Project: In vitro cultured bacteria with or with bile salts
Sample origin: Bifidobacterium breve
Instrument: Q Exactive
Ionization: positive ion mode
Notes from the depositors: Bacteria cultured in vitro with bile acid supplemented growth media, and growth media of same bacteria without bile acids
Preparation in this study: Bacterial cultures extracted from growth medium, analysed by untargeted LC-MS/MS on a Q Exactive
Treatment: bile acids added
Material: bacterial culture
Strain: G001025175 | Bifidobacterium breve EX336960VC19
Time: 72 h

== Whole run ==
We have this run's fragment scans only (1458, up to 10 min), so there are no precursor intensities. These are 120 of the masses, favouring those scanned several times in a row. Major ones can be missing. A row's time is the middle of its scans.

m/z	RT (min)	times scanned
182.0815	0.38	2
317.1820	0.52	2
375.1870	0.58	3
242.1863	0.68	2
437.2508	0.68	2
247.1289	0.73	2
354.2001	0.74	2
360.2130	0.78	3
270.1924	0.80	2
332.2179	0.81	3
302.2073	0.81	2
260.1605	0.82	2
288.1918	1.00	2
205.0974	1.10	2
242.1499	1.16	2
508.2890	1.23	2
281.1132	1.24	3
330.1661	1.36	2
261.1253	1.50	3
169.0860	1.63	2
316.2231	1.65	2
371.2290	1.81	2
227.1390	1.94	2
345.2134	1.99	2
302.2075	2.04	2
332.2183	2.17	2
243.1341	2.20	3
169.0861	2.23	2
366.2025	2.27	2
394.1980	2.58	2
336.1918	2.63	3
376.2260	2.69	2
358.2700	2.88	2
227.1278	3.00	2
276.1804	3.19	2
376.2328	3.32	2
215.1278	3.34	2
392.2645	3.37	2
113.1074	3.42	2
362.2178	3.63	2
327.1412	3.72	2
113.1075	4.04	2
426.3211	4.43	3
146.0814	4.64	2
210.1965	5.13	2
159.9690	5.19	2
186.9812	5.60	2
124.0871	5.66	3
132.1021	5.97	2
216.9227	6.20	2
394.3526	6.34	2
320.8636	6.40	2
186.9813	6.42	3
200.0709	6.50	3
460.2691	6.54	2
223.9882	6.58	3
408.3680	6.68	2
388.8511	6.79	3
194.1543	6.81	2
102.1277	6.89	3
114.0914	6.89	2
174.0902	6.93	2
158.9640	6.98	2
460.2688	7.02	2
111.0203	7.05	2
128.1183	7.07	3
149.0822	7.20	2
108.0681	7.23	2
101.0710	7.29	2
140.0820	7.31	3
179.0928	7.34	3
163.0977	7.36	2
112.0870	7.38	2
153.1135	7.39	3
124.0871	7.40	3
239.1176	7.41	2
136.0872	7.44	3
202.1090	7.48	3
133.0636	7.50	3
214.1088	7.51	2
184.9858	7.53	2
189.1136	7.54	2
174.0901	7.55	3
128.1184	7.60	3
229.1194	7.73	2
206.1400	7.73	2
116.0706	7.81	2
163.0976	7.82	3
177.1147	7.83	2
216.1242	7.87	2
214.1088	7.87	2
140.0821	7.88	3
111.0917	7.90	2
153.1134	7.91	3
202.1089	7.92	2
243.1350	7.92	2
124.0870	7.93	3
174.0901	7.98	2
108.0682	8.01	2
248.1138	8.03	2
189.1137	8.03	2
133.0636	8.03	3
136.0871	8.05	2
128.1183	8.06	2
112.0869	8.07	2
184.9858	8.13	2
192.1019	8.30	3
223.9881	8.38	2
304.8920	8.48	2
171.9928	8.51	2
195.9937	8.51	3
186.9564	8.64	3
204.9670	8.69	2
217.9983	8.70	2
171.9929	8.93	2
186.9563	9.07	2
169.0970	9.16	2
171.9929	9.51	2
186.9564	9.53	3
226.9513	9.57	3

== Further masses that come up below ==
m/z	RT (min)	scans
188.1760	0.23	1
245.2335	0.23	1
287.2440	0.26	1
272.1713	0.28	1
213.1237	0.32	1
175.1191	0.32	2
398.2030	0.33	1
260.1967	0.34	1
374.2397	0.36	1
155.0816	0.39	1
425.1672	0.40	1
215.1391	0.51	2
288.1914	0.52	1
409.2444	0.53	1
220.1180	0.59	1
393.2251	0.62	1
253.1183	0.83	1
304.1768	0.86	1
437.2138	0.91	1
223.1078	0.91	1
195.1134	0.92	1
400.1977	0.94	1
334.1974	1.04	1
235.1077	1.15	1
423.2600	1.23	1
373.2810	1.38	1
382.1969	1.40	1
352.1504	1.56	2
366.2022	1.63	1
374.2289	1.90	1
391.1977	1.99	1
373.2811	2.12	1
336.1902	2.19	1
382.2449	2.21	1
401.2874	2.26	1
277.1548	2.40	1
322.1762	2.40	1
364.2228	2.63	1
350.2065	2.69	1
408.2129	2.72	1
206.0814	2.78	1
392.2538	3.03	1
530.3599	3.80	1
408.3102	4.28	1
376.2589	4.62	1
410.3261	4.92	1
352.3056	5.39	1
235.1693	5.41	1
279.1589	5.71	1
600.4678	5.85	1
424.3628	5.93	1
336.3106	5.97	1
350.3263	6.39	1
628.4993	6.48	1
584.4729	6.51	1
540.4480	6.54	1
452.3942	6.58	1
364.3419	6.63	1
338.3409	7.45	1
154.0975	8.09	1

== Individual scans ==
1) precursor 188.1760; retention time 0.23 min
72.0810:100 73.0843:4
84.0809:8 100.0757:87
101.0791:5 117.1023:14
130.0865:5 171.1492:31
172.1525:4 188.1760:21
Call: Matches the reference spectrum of N1-Acetylspermidine. Formula C9H21N3O, ion [M+H]+, structure CC(=O)NCCCNCCCCN. Class: Organic acids and derivatives / Carboximidic acids and derivatives.
Peak formulas, by exact mass: 72.0810: C4H10N+ (*CCCCN); 84.0809: C5H10N+ loss of C4H12N2O; 100.0757: C5H10NO+ (*CCCNC(C)=O); 117.1023: C5H13N2O+ (*NCCCNC(C)=O); 171.1492: C9H19N2O+ loss of NH3; 188.1760: C9H22N3O+ (precursor)

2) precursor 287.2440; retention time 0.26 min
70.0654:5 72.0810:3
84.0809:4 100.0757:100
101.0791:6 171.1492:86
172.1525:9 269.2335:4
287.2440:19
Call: [M+H]+ of C14H30N4O2, probably N1,N12-Diacetylspermine, CC(=O)NCCCNCCCCNCCCNC(C)=O. Likely class: Carboximidic acids and derivatives.
Chance of each structure for C14H30N4O2 [M+H]+: N1,N12-Diacetylspermine, CC(=O)NCCCNCCCCNCCCNC(C)=O: 0.73; something else: 0.27
Peak formulas, by exact mass: 70.0654: C4H8N+; 100.0757: C5H10NO+ (*CCCNC(C)=O); 171.1492: C9H19N2O+ (*CCCCNCCCNC(C)=O); 269.2335: C14H29N4O+ loss of H2O; 287.2440: C14H31N4O2+ (precursor)

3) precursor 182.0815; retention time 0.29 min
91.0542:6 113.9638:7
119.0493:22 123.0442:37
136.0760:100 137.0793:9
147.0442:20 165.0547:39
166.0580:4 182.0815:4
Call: [M+H]+, C9H11NO3, NC(Cc1ccc(O)cc1)C(=O)O, Tyrosine [level 2]. (Organic acids and derivatives > Carboxylic acids and derivatives).
Peak formulas, by exact mass: 91.0542: C7H7+ loss of C2H5NO3; 119.0493: C8H7O+ loss of CH5NO2; 123.0442: C7H7O2+ loss of C2H5NO; 136.0760: C8H10NO+ loss of CH2O2; 147.0442: C9H7O2+ loss of H2O + NH3; 165.0547: C9H9O3+ loss of NH3; 182.0815: C9H12NO3+ (precursor)

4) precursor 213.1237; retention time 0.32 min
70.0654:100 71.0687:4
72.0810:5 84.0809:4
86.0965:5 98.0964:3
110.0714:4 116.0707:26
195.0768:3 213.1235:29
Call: Tentatively Pro-Pro, O=C(O)C1CCCN1C(=O)C1CCCN1 or a related isomer (C10H16N2O3, [M+H]+). Likely class: Carboxylic acids and derivatives.
Peak formulas, by exact mass: 70.0654: C4H8N+ loss of C6H9NO3; 72.0810: C4H10N+ loss of C6H7NO3; 86.0965: C5H12N+ loss of C5H5NO3; 116.0707: C5H10NO2+ loss of C5H7NO; 213.1235: C10H17N2O3+ (precursor)

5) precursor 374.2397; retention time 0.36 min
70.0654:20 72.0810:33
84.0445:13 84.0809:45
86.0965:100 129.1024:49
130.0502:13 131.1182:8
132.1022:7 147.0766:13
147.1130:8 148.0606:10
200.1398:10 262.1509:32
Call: Tentatively asparagylleucyllysine, CC(C)CC(NC(=O)C(N)CC(N)=O)C(=O)NC(CCCCN)C(=O)O or a related isomer (C16H31N5O5, [M+H]+). Likely class: Polypeptides.
Chance of each structure for C16H31N5O5 [M+H]+: asparagylleucyllysine, CC(C)CC(NC(=O)C(N)CC(N)=O)C(=O)NC(CCCCN)C(=O)O: 0.19; asparagylisoleucyllysine, CCC(C)C(NC(=O)C(N)CC(N)=O)C(=O)NC(CCCCN)C(=O)O: 0.07; something else: 0.74
Peak formulas, by exact mass: 70.0654: C4H8N+; 72.0810: C4H10N+; 84.0445: C4H6NO+; 84.0809: C5H10N+; 86.0965: C5H12N+; 129.1024: C6H13N2O+; 130.0502: C5H8NO3+; 131.1182: C6H15N2O+; 132.1022: C6H14NO2+; 147.0766: C5H11N2O3+; 147.1130: C6H15N2O2+; 148.0606: C5H10NO4+; 200.1398: C9H18N3O2+ loss of C7H14N2O3; 262.1509: C9H20N5O4+ loss of C7H12O

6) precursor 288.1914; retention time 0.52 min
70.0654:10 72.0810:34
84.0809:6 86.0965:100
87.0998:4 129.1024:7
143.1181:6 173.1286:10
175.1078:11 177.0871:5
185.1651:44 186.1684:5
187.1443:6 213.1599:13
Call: Tentatively Ile-Val-Gly, CCC(C)C(N)C(=O)NC(C(=O)NCC(=O)O)C(C)C or a related isomer (C13H25N3O4, [M+H]+). Likely class: Polypeptides.
Chance of each structure for C13H25N3O4 [M+H]+: Ile-Val-Gly, CCC(C)C(N)C(=O)NC(C(=O)NCC(=O)O)C(C)C: 0.43; Val-Ile-Gly, CCC(C)C(NC(=O)C(N)C(C)C)C(=O)NCC(=O)O: 0.04; something else: 0.53
Peak formulas, by exact mass: 70.0654: C4H8N+; 72.0810: C4H10N+; 84.0809: C5H10N+; 86.0965: C5H12N+; 129.1024: C6H13N2O+ loss of C7H13NO3; 143.1181: C7H15N2O+ loss of C6H11NO3; 173.1286: C8H17N2O2+ loss of C5H9NO2; 175.1078: C7H15N2O3+ loss of C6H11NO; 177.0871: C6H13N2O4+ loss of C7H13N; 185.1651: C10H21N2O+ loss of C3H5NO3; 187.1443: C9H19N2O2+ loss of C4H7NO2; 213.1599: C11H21N2O2+ loss of C2H5NO2

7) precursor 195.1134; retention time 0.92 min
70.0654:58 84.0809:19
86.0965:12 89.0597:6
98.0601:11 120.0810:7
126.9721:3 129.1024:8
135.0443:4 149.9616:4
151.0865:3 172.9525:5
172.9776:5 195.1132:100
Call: Tentatively O=C1C2CCCN2C(=O)C2CCCN12 or a related isomer (C10H14N2O2, [M+H]+). Likely class: Carboxylic acids and derivatives.
Peak formulas, by exact mass: 70.0654: C4H8N+ loss of C6H7NO2; 84.0809: C5H10N+ loss of C5H5NO2; 86.0965: C5H12N+ loss of C5H3NO2; 98.0601: C5H8NO+ loss of C5H7NO; 120.0810: C8H10N+ loss of C2H5NO2; 129.1024: C6H13N2O+ loss of C4H2O; 135.0443: C8H7O2+ loss of C2H8N2; 151.0865: C8H11N2O+ loss of C2H4O; 195.1132: C10H15N2O2+ (precursor)

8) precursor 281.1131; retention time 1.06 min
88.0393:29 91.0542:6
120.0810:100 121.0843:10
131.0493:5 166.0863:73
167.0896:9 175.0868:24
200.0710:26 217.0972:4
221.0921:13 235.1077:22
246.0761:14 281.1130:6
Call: Level 2: Asp-Phe | C13H16N2O5 | [M+H]+ | NC(CC(=O)O)C(O)=NC(Cc1ccccc1)C(=O)O. (Carboxylic acids and derivatives).
Peak formulas, by exact mass: 88.0393: C3H6NO2+ loss of C10H11NO3; 91.0542: C7H7+ benzyl/tropylium; 120.0810: C8H10N+ phenylalanine immonium; 131.0493: C9H7O+ loss of C4H10N2O4; 166.0863: C9H12NO2+ loss of C4H5NO3; 175.0868: C10H11N2O+ loss of C3H6O4; 200.0710: C12H10NO2+; 217.0972: C12H13N2O2+ loss of CH2O2 + H2O; 221.0921: C11H13N2O3+ (*C(N)C(O)=NC(Cc1ccccc1)C(=O)O); 235.1077: C12H15N2O3+ loss of CH2O2; 246.0761: C13H12NO4+ loss of H2O + NH3; 281.1130: C13H17N2O5+ (precursor)

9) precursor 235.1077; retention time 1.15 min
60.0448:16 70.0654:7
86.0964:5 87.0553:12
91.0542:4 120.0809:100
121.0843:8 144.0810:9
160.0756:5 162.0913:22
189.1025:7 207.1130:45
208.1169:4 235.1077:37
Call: Tentatively CYCLO(-PHE-SER), O=C1NC(Cc2ccccc2)C(=O)NC1CO or a related isomer (C12H14N2O3, [M+H]+). Likely class: Carboxylic acids and derivatives.
Peak formulas, by exact mass: 60.0448: C2H6NO+ loss of C10H9NO2; 70.0654: C4H8N+ loss of C8H7NO3; 87.0553: C3H7N2O+ loss of C9H8O2; 120.0809: C8H10N+ loss of C4H5NO3; 144.0810: C10H10N+ loss of C2H5NO3; 160.0756: C10H10NO+ loss of C2H5NO2; 162.0913: C10H12NO+ loss of C2H3NO2; 189.1025: C11H13N2O+ loss of CH2O2; 207.1130: C11H15N2O2+ loss of CO; 235.1077: C12H15N2O3+ (precursor)

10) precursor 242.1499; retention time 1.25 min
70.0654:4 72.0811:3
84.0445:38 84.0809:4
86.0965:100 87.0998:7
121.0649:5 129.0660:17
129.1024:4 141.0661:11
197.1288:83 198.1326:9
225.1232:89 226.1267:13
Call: Tentatively CC(C)CC1NC(=O)C(CCC(N)=O)NC1=O or a related isomer (C11H19N3O3, [M+H]+). Likely class: Carboxylic acids and derivatives.
Peak formulas, by exact mass: 70.0654: C4H8N+ loss of C7H12N2O3; 84.0445: C4H6NO+ loss of C7H14N2O2; 86.0965: C5H12N+ loss of C6H8N2O3; 121.0649: C8H9O+ loss of C3H11N3O2; 129.0660: C5H9N2O2+ loss of C6H11NO; 141.0661: C6H9N2O2+ loss of C5H11NO; 197.1288: C10H17N2O2+ loss of CH3NO; 225.1232: C11H17N2O3+ loss of NH3

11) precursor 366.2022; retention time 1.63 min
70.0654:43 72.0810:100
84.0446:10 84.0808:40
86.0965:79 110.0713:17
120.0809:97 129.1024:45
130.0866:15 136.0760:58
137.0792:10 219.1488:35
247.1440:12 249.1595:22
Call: Tentatively Val-Phe-Thr, CC(C)C(N)C(=O)NC(Cc1ccccc1)C(=O)NC(C(=O)O)C(C)O or a related isomer (C18H27N3O5, [M+H]+). Likely class: Polypeptides.
Peak formulas, by exact mass: 70.0654: C4H8N+; 72.0810: C4H10N+; 84.0446: C4H6NO+; 84.0808: C5H10N+; 86.0965: C5H12N+; 110.0713: C5H8N3+; 120.0809: C8H10N+; 129.1024: C6H13N2O+; 130.0866: C6H12NO2+; 136.0760: C8H10NO+; 219.1488: C13H19N2O+ loss of C5H9NO4; 247.1440: C14H19N2O2+ loss of C4H9NO3; 249.1595: C14H21N2O2+ loss of C4H7NO3

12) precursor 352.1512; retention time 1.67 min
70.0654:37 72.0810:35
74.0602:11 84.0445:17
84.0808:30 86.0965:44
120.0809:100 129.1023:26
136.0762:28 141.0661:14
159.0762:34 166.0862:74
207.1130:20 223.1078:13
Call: [M+H]+ of C16H21N3O6; probably Glu-Gly-Phe, NC(CCC(=O)O)C(=O)NCC(=O)NC(Cc1ccccc1)C(=O)O or a near isomer.
Peak formulas, by exact mass: 70.0654: C4H8N+; 72.0810: C4H10N+; 74.0602: C3H8NO+; 84.0445: C4H6NO+; 84.0808: C5H10N+; 86.0965: C5H12N+; 120.0809: C8H10N+; 129.1023: C6H13N2O+; 136.0762: C8H10NO+; 141.0661: C6H9N2O2+; 159.0762: C6H11N2O3+ loss of C10H11NO3; 166.0862: C9H12NO2+ loss of C7H10N2O4; 207.1130: C11H15N2O2+ loss of C5H7NO4; 223.1078: C11H15N2O3+ loss of C5H7NO3

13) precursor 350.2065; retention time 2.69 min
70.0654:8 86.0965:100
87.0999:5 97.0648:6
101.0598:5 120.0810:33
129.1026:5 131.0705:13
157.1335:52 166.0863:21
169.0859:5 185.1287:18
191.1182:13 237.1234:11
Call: [M+H]+ of C18H27N3O4; probably Ile-Ala-Phe, CCC(C)C(N)C(=O)NC(C)C(=O)NC(Cc1ccccc1)C(=O)O or a near isomer. Likely class: Polypeptides.
Peak formulas, by exact mass: 70.0654: C4H8N+; 86.0965: C5H12N+; 97.0648: C6H9O+; 101.0598: C5H9O2+; 120.0810: C8H10N+; 129.1026: C6H13N2O+; 131.0705: C6H11O3+; 157.1335: C8H17N2O+ loss of C10H11NO3; 166.0863: C9H12NO2+ loss of C9H16N2O2; 169.0859: C9H13O3+ loss of C9H15N3O; 185.1287: C9H17N2O2+ loss of C9H11NO2; 191.1182: C11H15N2O+ loss of C7H13NO3; 237.1234: C12H17N2O3+ loss of C6H11NO

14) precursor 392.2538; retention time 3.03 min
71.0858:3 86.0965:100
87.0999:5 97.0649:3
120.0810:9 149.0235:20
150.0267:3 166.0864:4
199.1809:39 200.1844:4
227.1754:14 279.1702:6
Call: Tentatively Leu-Leu-Phe, CC(C)CC(N)C(=O)NC(CC(C)C)C(=O)NC(Cc1ccccc1)C(=O)O or a related isomer (C21H33N3O4, [M+H]+). Likely class: Polypeptides.
Chance of each structure for C21H33N3O4 [M+H]+: Leu-Leu-Phe, CC(C)CC(N)C(=O)NC(CC(C)C)C(=O)NC(Cc1ccccc1)C(=O)O: 0.23; Leu-Ile-Phe, CCC(C)C(NC(=O)C(N)CC(C)C)C(=O)NC(Cc1ccccc1)C(=O)O: 0.10; Ile-Leu-Phe, CCC(C)C(N)C(=O)NC(CC(C)C)C(=O)NC(Cc1ccccc1)C(=O)O: 0.06; Ile-Ile-Phe, CCC(C)C(N)C(=O)NC(C(=O)NC(Cc1ccccc1)C(=O)O)C(C)CC: 0.06; something else: 0.55
Peak formulas, by exact mass: 86.0965: C5H12N+; 120.0810: C8H10N+; 149.0235: C8H5O3+; 166.0864: C9H12NO2+; 199.1809: C11H23N2O+ loss of C10H11NO3; 227.1754: C12H23N2O2+ loss of C9H11NO2; 279.1702: C15H23N2O3+ loss of C6H11NO

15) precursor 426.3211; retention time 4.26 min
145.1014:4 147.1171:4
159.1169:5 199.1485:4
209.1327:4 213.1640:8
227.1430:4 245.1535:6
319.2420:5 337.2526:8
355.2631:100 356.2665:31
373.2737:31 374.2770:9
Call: C24H40O5, seen as [M+NH4]+. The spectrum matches cholic acid, CC(CCC(=O)O)C1CCC2C3C(O)CC4CC(O)CCC4(C)C3CC(O)C12C (MSI level 2). Compound class: Lipids and lipid-like molecules / Steroids and steroid derivatives.
Peak formulas, by exact mass: 145.1014: C11H13+; 147.1171: C11H15+; 159.1169: C12H15+; 199.1485: C15H19+; 209.1327: C16H17+; 213.1640: C16H21+; 227.1430: C16H19O+; 337.2526: C24H33O+; 355.2631: C24H35O2+; 373.2737: C24H37O3+ loss of 2 H2O + NH3

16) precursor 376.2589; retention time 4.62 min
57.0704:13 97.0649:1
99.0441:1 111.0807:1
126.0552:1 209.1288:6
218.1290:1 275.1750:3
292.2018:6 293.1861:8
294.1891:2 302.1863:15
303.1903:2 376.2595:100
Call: [M+H]+ of C21H33N3O3, probably CC(C)(C)C(=O)Nc1cc(NC(=O)C(C)(C)C)cc(NC(=O)C(C)(C)C)c1.
Chance of each structure for C21H33N3O3 [M+H]+: CC(C)(C)C(=O)Nc1cc(NC(=O)C(C)(C)C)cc(NC(=O)C(C)(C)C)c1: 0.74; something else: 0.26
Peak formulas, by exact mass: 57.0704: C4H9+ (*C(C)(C)C); 97.0649: C6H9O+; 99.0441: C5H7O2+; 111.0807: C7H11O+; 126.0552: C6H8NO2+; 209.1288: C11H17N2O2+ loss of C10H17NO; 218.1290: C12H16N3O+ loss of C9H18O2; 275.1750: C16H23N2O2+ (*c1cc(NC(=O)C(C)(C)C)cc(NC(=O)C(C)(C)C)c1); 292.2018: C16H26N3O2+ (*Nc1cc(NC(=O)C(C)(C)C)cc(NC(=O)C(C)(C)C)c1); 293.1861: C16H25N2O3+ loss of C5H9N; 302.1863: C17H24N3O2+ loss of C4H10O; 376.2595: C21H34N3O3+ (precursor)

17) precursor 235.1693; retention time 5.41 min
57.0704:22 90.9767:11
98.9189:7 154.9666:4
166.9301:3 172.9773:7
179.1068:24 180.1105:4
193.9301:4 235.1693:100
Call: [M+H]+ of C15H22O2, probably 3,5-Ditert-butyl-4-hydroxybenzaldehyde, CC(C)(C)c1cc(C=O)cc(C(C)(C)C)c1O.
Chance of each structure for C15H22O2 [M+H]+: 3,5-Ditert-butyl-4-hydroxybenzaldehyde, CC(C)(C)c1cc(C=O)cc(C(C)(C)C)c1O: 0.86; 3,5-Di-tert-butylsalicylaldehyde, CC(C)(C)c1cc(C=O)c(O)c(C(C)(C)C)c1: 0.08; something else: 0.06
Peak formulas, by exact mass: 57.0704: C4H9+ (*C(C)(C)C); 179.1068: C11H15O2+ (*c1cc(C=O)cc(C(C)(C)C)c1O); 235.1693: C15H23O2+ (precursor)

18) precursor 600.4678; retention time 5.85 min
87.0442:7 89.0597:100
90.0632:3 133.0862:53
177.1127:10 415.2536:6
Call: [M+NH4]+ of C30H62O10; probably Polidocanol, CCCCCCCCCCCCOCCOCCOCCOCCOCCOCCOCCOCCOCCO or a near isomer. Likely class: Organooxygen compounds.
Peak formulas, by exact mass: 87.0442: C4H7O2+; 89.0597: C4H9O2+; 133.0862: C6H13O3+; 177.1127: C8H17O4+; 415.2536: C18H39O10+ loss of C12H27N

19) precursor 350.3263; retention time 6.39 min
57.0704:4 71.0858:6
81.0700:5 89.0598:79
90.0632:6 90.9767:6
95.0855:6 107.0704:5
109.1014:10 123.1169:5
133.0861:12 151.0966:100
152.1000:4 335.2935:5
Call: Tentatively 2-[2-(2-tridecoxyethoxy)ethoxy]ethanol, CCCCCCCCCCCCCOCCOCCOCCO or a related isomer (C19H40O4, [M+NH4]+). Likely class: Organooxygen compounds.
Chance of each structure for C19H40O4 [M+NH4]+: 2-[2-(2-tridecoxyethoxy)ethoxy]ethanol, CCCCCCCCCCCCCOCCOCCOCCO: 0.38; 2-[2-(2-tridecan-2-yloxyethoxy)ethoxy]ethanol, CCCCCCCCCCCC(C)OCCOCCOCCO: 0.05; 2-[2-[2-(11-methyldodecoxy)ethoxy]ethoxy]ethanol, CC(C)CCCCCCCCCCOCCOCCOCCO: 0.04; something else: 0.53
Peak formulas, by exact mass: 71.0858: C5H11+; 81.0700: C6H9+; 95.0855: C7H11+; 107.0704: C4H11O3+; 109.1014: C8H13+; 123.1169: C9H15+; 151.0966: C6H15O4+ loss of C13H29N

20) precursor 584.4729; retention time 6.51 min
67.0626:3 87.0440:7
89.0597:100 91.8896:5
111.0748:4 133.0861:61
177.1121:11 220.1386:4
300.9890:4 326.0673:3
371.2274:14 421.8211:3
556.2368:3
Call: Tentatively CCCCCCCCCCCCCCOCCOCCOCCOCCOCCOCCOCCOCCO or a related isomer (C30H62O9, [M+NH4]+). Likely class: Organooxygen compounds.
Peak formulas, by exact mass: 87.0440: C4H7O2+; 89.0597: C4H9O2+; 133.0861: C6H13O3+; 177.1121: C8H17O4+; 371.2274: C16H35O9+

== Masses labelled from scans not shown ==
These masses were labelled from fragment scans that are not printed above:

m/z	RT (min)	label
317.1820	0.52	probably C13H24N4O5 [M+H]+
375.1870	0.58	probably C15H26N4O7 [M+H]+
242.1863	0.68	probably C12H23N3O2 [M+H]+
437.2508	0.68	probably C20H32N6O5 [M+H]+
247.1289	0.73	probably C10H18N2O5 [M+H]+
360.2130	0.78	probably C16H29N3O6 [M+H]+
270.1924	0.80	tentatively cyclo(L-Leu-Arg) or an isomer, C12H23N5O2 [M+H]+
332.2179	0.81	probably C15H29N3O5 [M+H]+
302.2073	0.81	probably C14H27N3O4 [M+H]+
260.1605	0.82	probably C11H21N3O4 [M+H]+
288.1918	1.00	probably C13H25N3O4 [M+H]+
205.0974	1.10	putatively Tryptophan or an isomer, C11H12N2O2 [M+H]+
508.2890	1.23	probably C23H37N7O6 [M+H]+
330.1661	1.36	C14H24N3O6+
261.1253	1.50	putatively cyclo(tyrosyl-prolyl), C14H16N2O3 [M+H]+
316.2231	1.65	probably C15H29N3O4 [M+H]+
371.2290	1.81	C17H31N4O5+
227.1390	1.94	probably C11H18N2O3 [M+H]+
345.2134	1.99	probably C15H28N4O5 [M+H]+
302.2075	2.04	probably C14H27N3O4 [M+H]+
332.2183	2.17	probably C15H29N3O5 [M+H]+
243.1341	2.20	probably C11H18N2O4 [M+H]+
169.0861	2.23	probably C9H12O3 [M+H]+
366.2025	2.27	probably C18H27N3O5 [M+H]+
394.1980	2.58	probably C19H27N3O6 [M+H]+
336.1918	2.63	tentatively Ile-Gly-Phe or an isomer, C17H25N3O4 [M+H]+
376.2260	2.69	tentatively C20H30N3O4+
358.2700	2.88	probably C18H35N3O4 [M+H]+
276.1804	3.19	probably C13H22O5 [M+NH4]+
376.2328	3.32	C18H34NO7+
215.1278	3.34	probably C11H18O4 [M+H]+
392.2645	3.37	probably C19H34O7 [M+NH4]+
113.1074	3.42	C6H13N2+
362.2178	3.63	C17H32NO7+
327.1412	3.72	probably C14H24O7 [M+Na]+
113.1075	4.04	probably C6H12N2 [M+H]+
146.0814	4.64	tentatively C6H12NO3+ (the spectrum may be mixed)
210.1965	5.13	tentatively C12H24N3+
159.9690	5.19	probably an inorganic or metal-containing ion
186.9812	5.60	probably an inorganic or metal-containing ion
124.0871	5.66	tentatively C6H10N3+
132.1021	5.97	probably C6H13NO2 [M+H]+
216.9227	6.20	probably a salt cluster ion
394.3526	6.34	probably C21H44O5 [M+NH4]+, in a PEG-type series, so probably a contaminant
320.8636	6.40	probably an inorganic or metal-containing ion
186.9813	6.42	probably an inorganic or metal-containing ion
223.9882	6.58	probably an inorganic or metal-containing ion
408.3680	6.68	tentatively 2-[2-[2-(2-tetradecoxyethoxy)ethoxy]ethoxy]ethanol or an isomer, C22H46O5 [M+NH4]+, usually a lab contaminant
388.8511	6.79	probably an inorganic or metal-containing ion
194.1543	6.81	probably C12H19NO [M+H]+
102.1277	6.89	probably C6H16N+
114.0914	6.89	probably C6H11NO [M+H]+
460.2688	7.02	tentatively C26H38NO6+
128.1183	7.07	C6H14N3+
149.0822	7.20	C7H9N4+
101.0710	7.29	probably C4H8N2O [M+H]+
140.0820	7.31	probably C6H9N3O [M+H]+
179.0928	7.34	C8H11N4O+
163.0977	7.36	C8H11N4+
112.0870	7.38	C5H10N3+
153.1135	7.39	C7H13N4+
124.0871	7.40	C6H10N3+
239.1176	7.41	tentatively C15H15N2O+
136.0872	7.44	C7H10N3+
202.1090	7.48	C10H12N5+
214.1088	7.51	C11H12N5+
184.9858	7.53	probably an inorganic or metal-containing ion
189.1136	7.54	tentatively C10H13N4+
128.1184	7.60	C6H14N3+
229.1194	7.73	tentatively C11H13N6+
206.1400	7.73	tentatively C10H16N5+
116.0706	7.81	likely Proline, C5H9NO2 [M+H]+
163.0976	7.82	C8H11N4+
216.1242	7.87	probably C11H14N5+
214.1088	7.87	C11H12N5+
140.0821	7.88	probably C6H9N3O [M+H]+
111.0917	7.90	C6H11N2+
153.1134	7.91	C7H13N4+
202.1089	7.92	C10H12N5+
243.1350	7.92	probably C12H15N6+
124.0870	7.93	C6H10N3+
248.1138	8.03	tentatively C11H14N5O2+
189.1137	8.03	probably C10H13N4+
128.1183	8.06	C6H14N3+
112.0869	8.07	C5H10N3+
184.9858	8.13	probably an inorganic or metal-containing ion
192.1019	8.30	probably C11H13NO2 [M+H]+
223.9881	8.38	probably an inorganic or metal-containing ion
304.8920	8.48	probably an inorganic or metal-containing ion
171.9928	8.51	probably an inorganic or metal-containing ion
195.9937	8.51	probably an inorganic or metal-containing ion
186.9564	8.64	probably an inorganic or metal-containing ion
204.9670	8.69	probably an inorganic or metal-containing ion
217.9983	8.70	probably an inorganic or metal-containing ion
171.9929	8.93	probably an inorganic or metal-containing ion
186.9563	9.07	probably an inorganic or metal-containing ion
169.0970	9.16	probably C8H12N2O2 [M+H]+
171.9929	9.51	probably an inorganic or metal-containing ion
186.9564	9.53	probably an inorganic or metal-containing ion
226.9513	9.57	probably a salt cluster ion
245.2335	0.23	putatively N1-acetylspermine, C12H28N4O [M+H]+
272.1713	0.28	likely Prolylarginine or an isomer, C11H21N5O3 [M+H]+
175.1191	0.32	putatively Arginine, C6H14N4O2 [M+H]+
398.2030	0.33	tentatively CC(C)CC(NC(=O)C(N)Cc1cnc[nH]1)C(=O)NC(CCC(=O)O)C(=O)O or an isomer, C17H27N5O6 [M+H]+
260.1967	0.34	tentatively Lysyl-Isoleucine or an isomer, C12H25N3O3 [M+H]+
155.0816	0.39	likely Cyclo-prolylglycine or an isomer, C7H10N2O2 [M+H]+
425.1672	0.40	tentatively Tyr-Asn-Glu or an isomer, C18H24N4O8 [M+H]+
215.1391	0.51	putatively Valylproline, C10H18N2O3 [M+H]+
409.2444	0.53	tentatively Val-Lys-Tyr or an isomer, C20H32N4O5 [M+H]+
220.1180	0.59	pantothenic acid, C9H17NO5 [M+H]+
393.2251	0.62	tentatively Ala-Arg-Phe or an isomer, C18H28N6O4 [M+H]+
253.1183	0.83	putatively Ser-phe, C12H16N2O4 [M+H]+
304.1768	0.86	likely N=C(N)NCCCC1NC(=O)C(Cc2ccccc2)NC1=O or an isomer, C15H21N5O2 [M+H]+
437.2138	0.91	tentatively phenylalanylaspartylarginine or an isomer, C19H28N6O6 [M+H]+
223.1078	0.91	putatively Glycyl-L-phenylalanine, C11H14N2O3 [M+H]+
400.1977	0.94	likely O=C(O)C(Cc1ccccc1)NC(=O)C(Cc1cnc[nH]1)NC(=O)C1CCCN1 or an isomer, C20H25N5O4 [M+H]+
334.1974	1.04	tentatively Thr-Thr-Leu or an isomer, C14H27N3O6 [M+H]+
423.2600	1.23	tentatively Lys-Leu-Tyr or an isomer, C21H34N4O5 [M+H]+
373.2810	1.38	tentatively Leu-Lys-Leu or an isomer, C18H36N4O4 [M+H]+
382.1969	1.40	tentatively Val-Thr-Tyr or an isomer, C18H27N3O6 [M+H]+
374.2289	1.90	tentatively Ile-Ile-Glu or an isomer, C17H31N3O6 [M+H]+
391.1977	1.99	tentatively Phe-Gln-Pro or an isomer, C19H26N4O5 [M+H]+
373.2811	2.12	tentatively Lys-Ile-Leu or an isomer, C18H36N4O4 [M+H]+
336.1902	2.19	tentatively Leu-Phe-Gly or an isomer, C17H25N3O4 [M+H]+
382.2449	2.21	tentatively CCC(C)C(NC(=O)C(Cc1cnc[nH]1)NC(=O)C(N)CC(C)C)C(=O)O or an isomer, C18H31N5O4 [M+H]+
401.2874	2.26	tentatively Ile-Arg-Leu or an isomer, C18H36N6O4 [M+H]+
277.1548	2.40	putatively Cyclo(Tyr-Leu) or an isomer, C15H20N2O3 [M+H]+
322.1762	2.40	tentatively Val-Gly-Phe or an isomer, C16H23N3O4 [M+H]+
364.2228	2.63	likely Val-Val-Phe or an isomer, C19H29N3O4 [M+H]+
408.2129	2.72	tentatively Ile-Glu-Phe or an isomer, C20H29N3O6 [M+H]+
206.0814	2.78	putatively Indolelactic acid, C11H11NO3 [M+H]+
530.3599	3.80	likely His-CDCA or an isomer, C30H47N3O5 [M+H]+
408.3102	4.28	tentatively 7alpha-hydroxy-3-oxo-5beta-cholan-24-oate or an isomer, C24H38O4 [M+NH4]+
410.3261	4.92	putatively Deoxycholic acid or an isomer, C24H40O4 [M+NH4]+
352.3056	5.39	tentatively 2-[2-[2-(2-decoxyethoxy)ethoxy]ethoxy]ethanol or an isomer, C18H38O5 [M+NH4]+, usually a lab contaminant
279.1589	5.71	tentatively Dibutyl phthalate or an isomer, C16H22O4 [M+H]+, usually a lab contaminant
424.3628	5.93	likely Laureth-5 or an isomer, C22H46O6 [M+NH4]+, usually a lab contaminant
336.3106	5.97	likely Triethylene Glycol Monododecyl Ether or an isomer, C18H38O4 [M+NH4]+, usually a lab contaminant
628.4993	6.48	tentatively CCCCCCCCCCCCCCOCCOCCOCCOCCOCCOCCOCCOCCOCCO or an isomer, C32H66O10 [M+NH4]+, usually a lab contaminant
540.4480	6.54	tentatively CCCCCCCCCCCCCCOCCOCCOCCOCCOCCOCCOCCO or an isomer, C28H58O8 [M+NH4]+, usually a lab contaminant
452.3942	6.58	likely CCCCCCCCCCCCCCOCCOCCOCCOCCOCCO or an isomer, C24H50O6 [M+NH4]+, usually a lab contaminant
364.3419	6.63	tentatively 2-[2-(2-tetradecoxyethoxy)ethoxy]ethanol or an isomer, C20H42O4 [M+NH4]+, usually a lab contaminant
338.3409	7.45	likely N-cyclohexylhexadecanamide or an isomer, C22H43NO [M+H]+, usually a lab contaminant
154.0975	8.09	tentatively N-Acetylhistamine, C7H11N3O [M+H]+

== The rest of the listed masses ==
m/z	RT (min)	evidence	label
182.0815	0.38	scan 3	putatively Tyrosine, C9H11NO3 [M+H]+
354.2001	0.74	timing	probably [M+Na]+ of the molecule that gives 332.2179 (C15H29N3O5)
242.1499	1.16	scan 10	tentatively CC(C)CC1NC(=O)C(CCC(N)=O)NC1=O or an isomer, C11H19N3O3 [M+H]+
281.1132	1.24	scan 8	putatively Asp-Phe, C13H16N2O5 [M+H]+
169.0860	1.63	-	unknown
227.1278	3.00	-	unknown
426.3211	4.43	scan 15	putatively cholic acid, C24H40O5 [M+NH4]+
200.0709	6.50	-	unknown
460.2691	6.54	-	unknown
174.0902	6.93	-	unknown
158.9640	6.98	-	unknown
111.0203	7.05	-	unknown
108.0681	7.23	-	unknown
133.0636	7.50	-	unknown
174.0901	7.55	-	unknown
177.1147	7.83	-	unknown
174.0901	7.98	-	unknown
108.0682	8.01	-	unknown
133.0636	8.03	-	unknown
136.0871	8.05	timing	probably [M+H-H2O]+ of the molecule that gives 154.0975 (tentatively N-Acetylhistamine)
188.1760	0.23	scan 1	putatively N1-Acetylspermidine, C9H21N3O [M+H]+
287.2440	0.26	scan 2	likely N1,N12-Diacetylspermine, C14H30N4O2 [M+H]+
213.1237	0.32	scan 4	tentatively Pro-Pro or an isomer, C10H16N2O3 [M+H]+
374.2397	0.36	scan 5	tentatively asparagylleucyllysine or an isomer, C16H31N5O5 [M+H]+
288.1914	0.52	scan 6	tentatively Ile-Val-Gly or an isomer, C13H25N3O4 [M+H]+
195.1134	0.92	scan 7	tentatively O=C1C2CCCN2C(=O)C2CCCN12 or an isomer, C10H14N2O2 [M+H]+
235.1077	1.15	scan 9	tentatively CYCLO(-PHE-SER) or an isomer, C12H14N2O3 [M+H]+
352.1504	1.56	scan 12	likely Glu-Gly-Phe or an isomer, C16H21N3O6 [M+H]+
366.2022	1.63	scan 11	tentatively Val-Phe-Thr or an isomer, C18H27N3O5 [M+H]+
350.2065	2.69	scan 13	likely Ile-Ala-Phe or an isomer, C18H27N3O4 [M+H]+
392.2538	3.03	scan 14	tentatively Leu-Leu-Phe or an isomer, C21H33N3O4 [M+H]+
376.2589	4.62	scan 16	likely CC(C)(C)C(=O)Nc1cc(NC(=O)C(C)(C)C)cc(NC(=O)C(C)(C)C)c1, C21H33N3O3 [M+H]+, usually a lab contaminant
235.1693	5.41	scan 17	likely 3,5-Ditert-butyl-4-hydroxybenzaldehyde, C15H22O2 [M+H]+, usually a lab contaminant
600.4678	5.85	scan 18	likely Polidocanol or an isomer, C30H62O10 [M+NH4]+, usually a lab contaminant
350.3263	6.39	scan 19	tentatively 2-[2-(2-tridecoxyethoxy)ethoxy]ethanol or an isomer, C19H40O4 [M+NH4]+, usually a lab contaminant
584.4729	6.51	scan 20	tentatively CCCCCCCCCCCCCCOCCOCCOCCOCCOCCOCCOCCOCCO or an isomer, C30H62O9 [M+NH4]+, usually a lab contaminant

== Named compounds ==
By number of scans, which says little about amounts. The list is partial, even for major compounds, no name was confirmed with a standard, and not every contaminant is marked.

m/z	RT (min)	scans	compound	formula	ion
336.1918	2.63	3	tentatively Ile-Gly-Phe or an isomer	C17H25N3O4	[M+H]+
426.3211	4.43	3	putatively cholic acid	C24H40O5	[M+NH4]+
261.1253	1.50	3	putatively cyclo(tyrosyl-prolyl)	C14H16N2O3	[M+H]+
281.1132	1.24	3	putatively Asp-Phe	C13H16N2O5	[M+H]+
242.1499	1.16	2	tentatively CC(C)CC1NC(=O)C(CCC(N)=O)NC1=O or an isomer	C11H19N3O3	[M+H]+
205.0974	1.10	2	putatively Tryptophan or an isomer	C11H12N2O2	[M+H]+
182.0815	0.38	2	putatively Tyrosine	C9H11NO3	[M+H]+
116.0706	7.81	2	likely Proline	C5H9NO2	[M+H]+
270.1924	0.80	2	tentatively cyclo(L-Leu-Arg) or an isomer	C12H23N5O2	[M+H]+
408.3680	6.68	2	tentatively 2-[2-[2-(2-tetradecoxyethoxy)ethoxy]ethoxy]ethanol or an isomer, usually a lab contaminant	C22H46O5	[M+NH4]+
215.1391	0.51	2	putatively Valylproline	C10H18N2O3	[M+H]+
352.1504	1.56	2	likely Glu-Gly-Phe or an isomer	C16H21N3O6	[M+H]+
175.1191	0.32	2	putatively Arginine	C6H14N4O2	[M+H]+
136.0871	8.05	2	tentatively N-Acetylhistamine	C7H11N3O	probably [M+H-H2O]+
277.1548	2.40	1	putatively Cyclo(Tyr-Leu) or an isomer	C15H20N2O3	[M+H]+
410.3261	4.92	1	putatively Deoxycholic acid or an isomer	C24H40O4	[M+NH4]+
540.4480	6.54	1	tentatively CCCCCCCCCCCCCCOCCOCCOCCOCCOCCOCCOCCO or an isomer, usually a lab contaminant	C28H58O8	[M+NH4]+
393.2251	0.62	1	tentatively Ala-Arg-Phe or an isomer	C18H28N6O4	[M+H]+
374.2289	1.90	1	tentatively Ile-Ile-Glu or an isomer	C17H31N3O6	[M+H]+
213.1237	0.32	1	tentatively Pro-Pro or an isomer	C10H16N2O3	[M+H]+
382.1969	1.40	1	tentatively Val-Thr-Tyr or an isomer	C18H27N3O6	[M+H]+
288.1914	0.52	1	tentatively Ile-Val-Gly or an isomer	C13H25N3O4	[M+H]+
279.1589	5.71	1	tentatively Dibutyl phthalate or an isomer, usually a lab contaminant	C16H22O4	[M+H]+
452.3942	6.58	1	likely CCCCCCCCCCCCCCOCCOCCOCCOCCOCCO or an isomer, usually a lab contaminant	C24H50O6	[M+NH4]+
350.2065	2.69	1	likely Ile-Ala-Phe or an isomer	C18H27N3O4	[M+H]+
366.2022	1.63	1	tentatively Val-Phe-Thr or an isomer	C18H27N3O5	[M+H]+
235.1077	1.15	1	tentatively CYCLO(-PHE-SER) or an isomer	C12H14N2O3	[M+H]+
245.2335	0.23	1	putatively N1-acetylspermine	C12H28N4O	[M+H]+
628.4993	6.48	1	tentatively CCCCCCCCCCCCCCOCCOCCOCCOCCOCCOCCOCCOCCOCCO or an isomer, usually a lab contaminant	C32H66O10	[M+NH4]+
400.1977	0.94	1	likely O=C(O)C(Cc1ccccc1)NC(=O)C(Cc1cnc[nH]1)NC(=O)C1CCCN1 or an isomer	C20H25N5O4	[M+H]+
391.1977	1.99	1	tentatively Phe-Gln-Pro or an isomer	C19H26N4O5	[M+H]+
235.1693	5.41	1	likely 3,5-Ditert-butyl-4-hydroxybenzaldehyde, usually a lab contaminant	C15H22O2	[M+H]+
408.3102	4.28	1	tentatively 7alpha-hydroxy-3-oxo-5beta-cholan-24-oate or an isomer	C24H38O4	[M+NH4]+
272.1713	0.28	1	likely Prolylarginine or an isomer	C11H21N5O3	[M+H]+
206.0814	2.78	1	putatively Indolelactic acid	C11H11NO3	[M+H]+
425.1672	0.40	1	tentatively Tyr-Asn-Glu or an isomer	C18H24N4O8	[M+H]+
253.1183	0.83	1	putatively Ser-phe	C12H16N2O4	[M+H]+
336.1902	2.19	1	tentatively Leu-Phe-Gly or an isomer	C17H25N3O4	[M+H]+
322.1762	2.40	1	tentatively Val-Gly-Phe or an isomer	C16H23N3O4	[M+H]+
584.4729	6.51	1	tentatively CCCCCCCCCCCCCCOCCOCCOCCOCCOCCOCCOCCOCCO or an isomer, usually a lab contaminant	C30H62O9	[M+NH4]+
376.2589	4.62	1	likely CC(C)(C)C(=O)Nc1cc(NC(=O)C(C)(C)C)cc(NC(=O)C(C)(C)C)c1, usually a lab contaminant	C21H33N3O3	[M+H]+
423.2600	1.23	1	tentatively Lys-Leu-Tyr or an isomer	C21H34N4O5	[M+H]+
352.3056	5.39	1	tentatively 2-[2-[2-(2-decoxyethoxy)ethoxy]ethoxy]ethanol or an isomer, usually a lab contaminant	C18H38O5	[M+NH4]+
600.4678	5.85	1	likely Polidocanol or an isomer, usually a lab contaminant	C30H62O10	[M+NH4]+
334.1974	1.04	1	tentatively Thr-Thr-Leu or an isomer	C14H27N3O6	[M+H]+
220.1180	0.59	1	pantothenic acid	C9H17NO5	[M+H]+
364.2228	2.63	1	likely Val-Val-Phe or an isomer	C19H29N3O4	[M+H]+
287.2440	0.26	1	likely N1,N12-Diacetylspermine	C14H30N4O2	[M+H]+
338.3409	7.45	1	likely N-cyclohexylhexadecanamide or an isomer, usually a lab contaminant	C22H43NO	[M+H]+
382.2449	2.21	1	tentatively CCC(C)C(NC(=O)C(Cc1cnc[nH]1)NC(=O)C(N)CC(C)C)C(=O)O or an isomer	C18H31N5O4	[M+H]+
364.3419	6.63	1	tentatively 2-[2-(2-tetradecoxyethoxy)ethoxy]ethanol or an isomer, usually a lab contaminant	C20H42O4	[M+NH4]+
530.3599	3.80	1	likely His-CDCA or an isomer	C30H47N3O5	[M+H]+
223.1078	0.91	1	putatively Glycyl-L-phenylalanine	C11H14N2O3	[M+H]+
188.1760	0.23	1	putatively N1-Acetylspermidine	C9H21N3O	[M+H]+
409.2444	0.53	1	tentatively Val-Lys-Tyr or an isomer	C20H32N4O5	[M+H]+
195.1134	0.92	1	tentatively O=C1C2CCCN2C(=O)C2CCCN12 or an isomer	C10H14N2O2	[M+H]+
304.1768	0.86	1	likely N=C(N)NCCCC1NC(=O)C(Cc2ccccc2)NC1=O or an isomer	C15H21N5O2	[M+H]+
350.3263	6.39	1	tentatively 2-[2-(2-tridecoxyethoxy)ethoxy]ethanol or an isomer, usually a lab contaminant	C19H40O4	[M+NH4]+
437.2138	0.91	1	tentatively phenylalanylaspartylarginine or an isomer	C19H28N6O6	[M+H]+
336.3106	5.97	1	likely Triethylene Glycol Monododecyl Ether or an isomer, usually a lab contaminant	C18H38O4	[M+NH4]+
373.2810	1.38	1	tentatively Leu-Lys-Leu or an isomer	C18H36N4O4	[M+H]+
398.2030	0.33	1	tentatively CC(C)CC(NC(=O)C(N)Cc1cnc[nH]1)C(=O)NC(CCC(=O)O)C(=O)O or an isomer	C17H27N5O6	[M+H]+
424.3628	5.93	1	likely Laureth-5 or an isomer, usually a lab contaminant	C22H46O6	[M+NH4]+
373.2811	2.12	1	tentatively Lys-Ile-Leu or an isomer	C18H36N4O4	[M+H]+
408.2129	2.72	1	tentatively Ile-Glu-Phe or an isomer	C20H29N3O6	[M+H]+
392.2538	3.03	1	tentatively Leu-Leu-Phe or an isomer	C21H33N3O4	[M+H]+
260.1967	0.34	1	tentatively Lysyl-Isoleucine or an isomer	C12H25N3O3	[M+H]+
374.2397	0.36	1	tentatively asparagylleucyllysine or an isomer	C16H31N5O5	[M+H]+
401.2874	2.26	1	tentatively Ile-Arg-Leu or an isomer	C18H36N6O4	[M+H]+
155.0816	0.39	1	likely Cyclo-prolylglycine or an isomer	C7H10N2O2	[M+H]+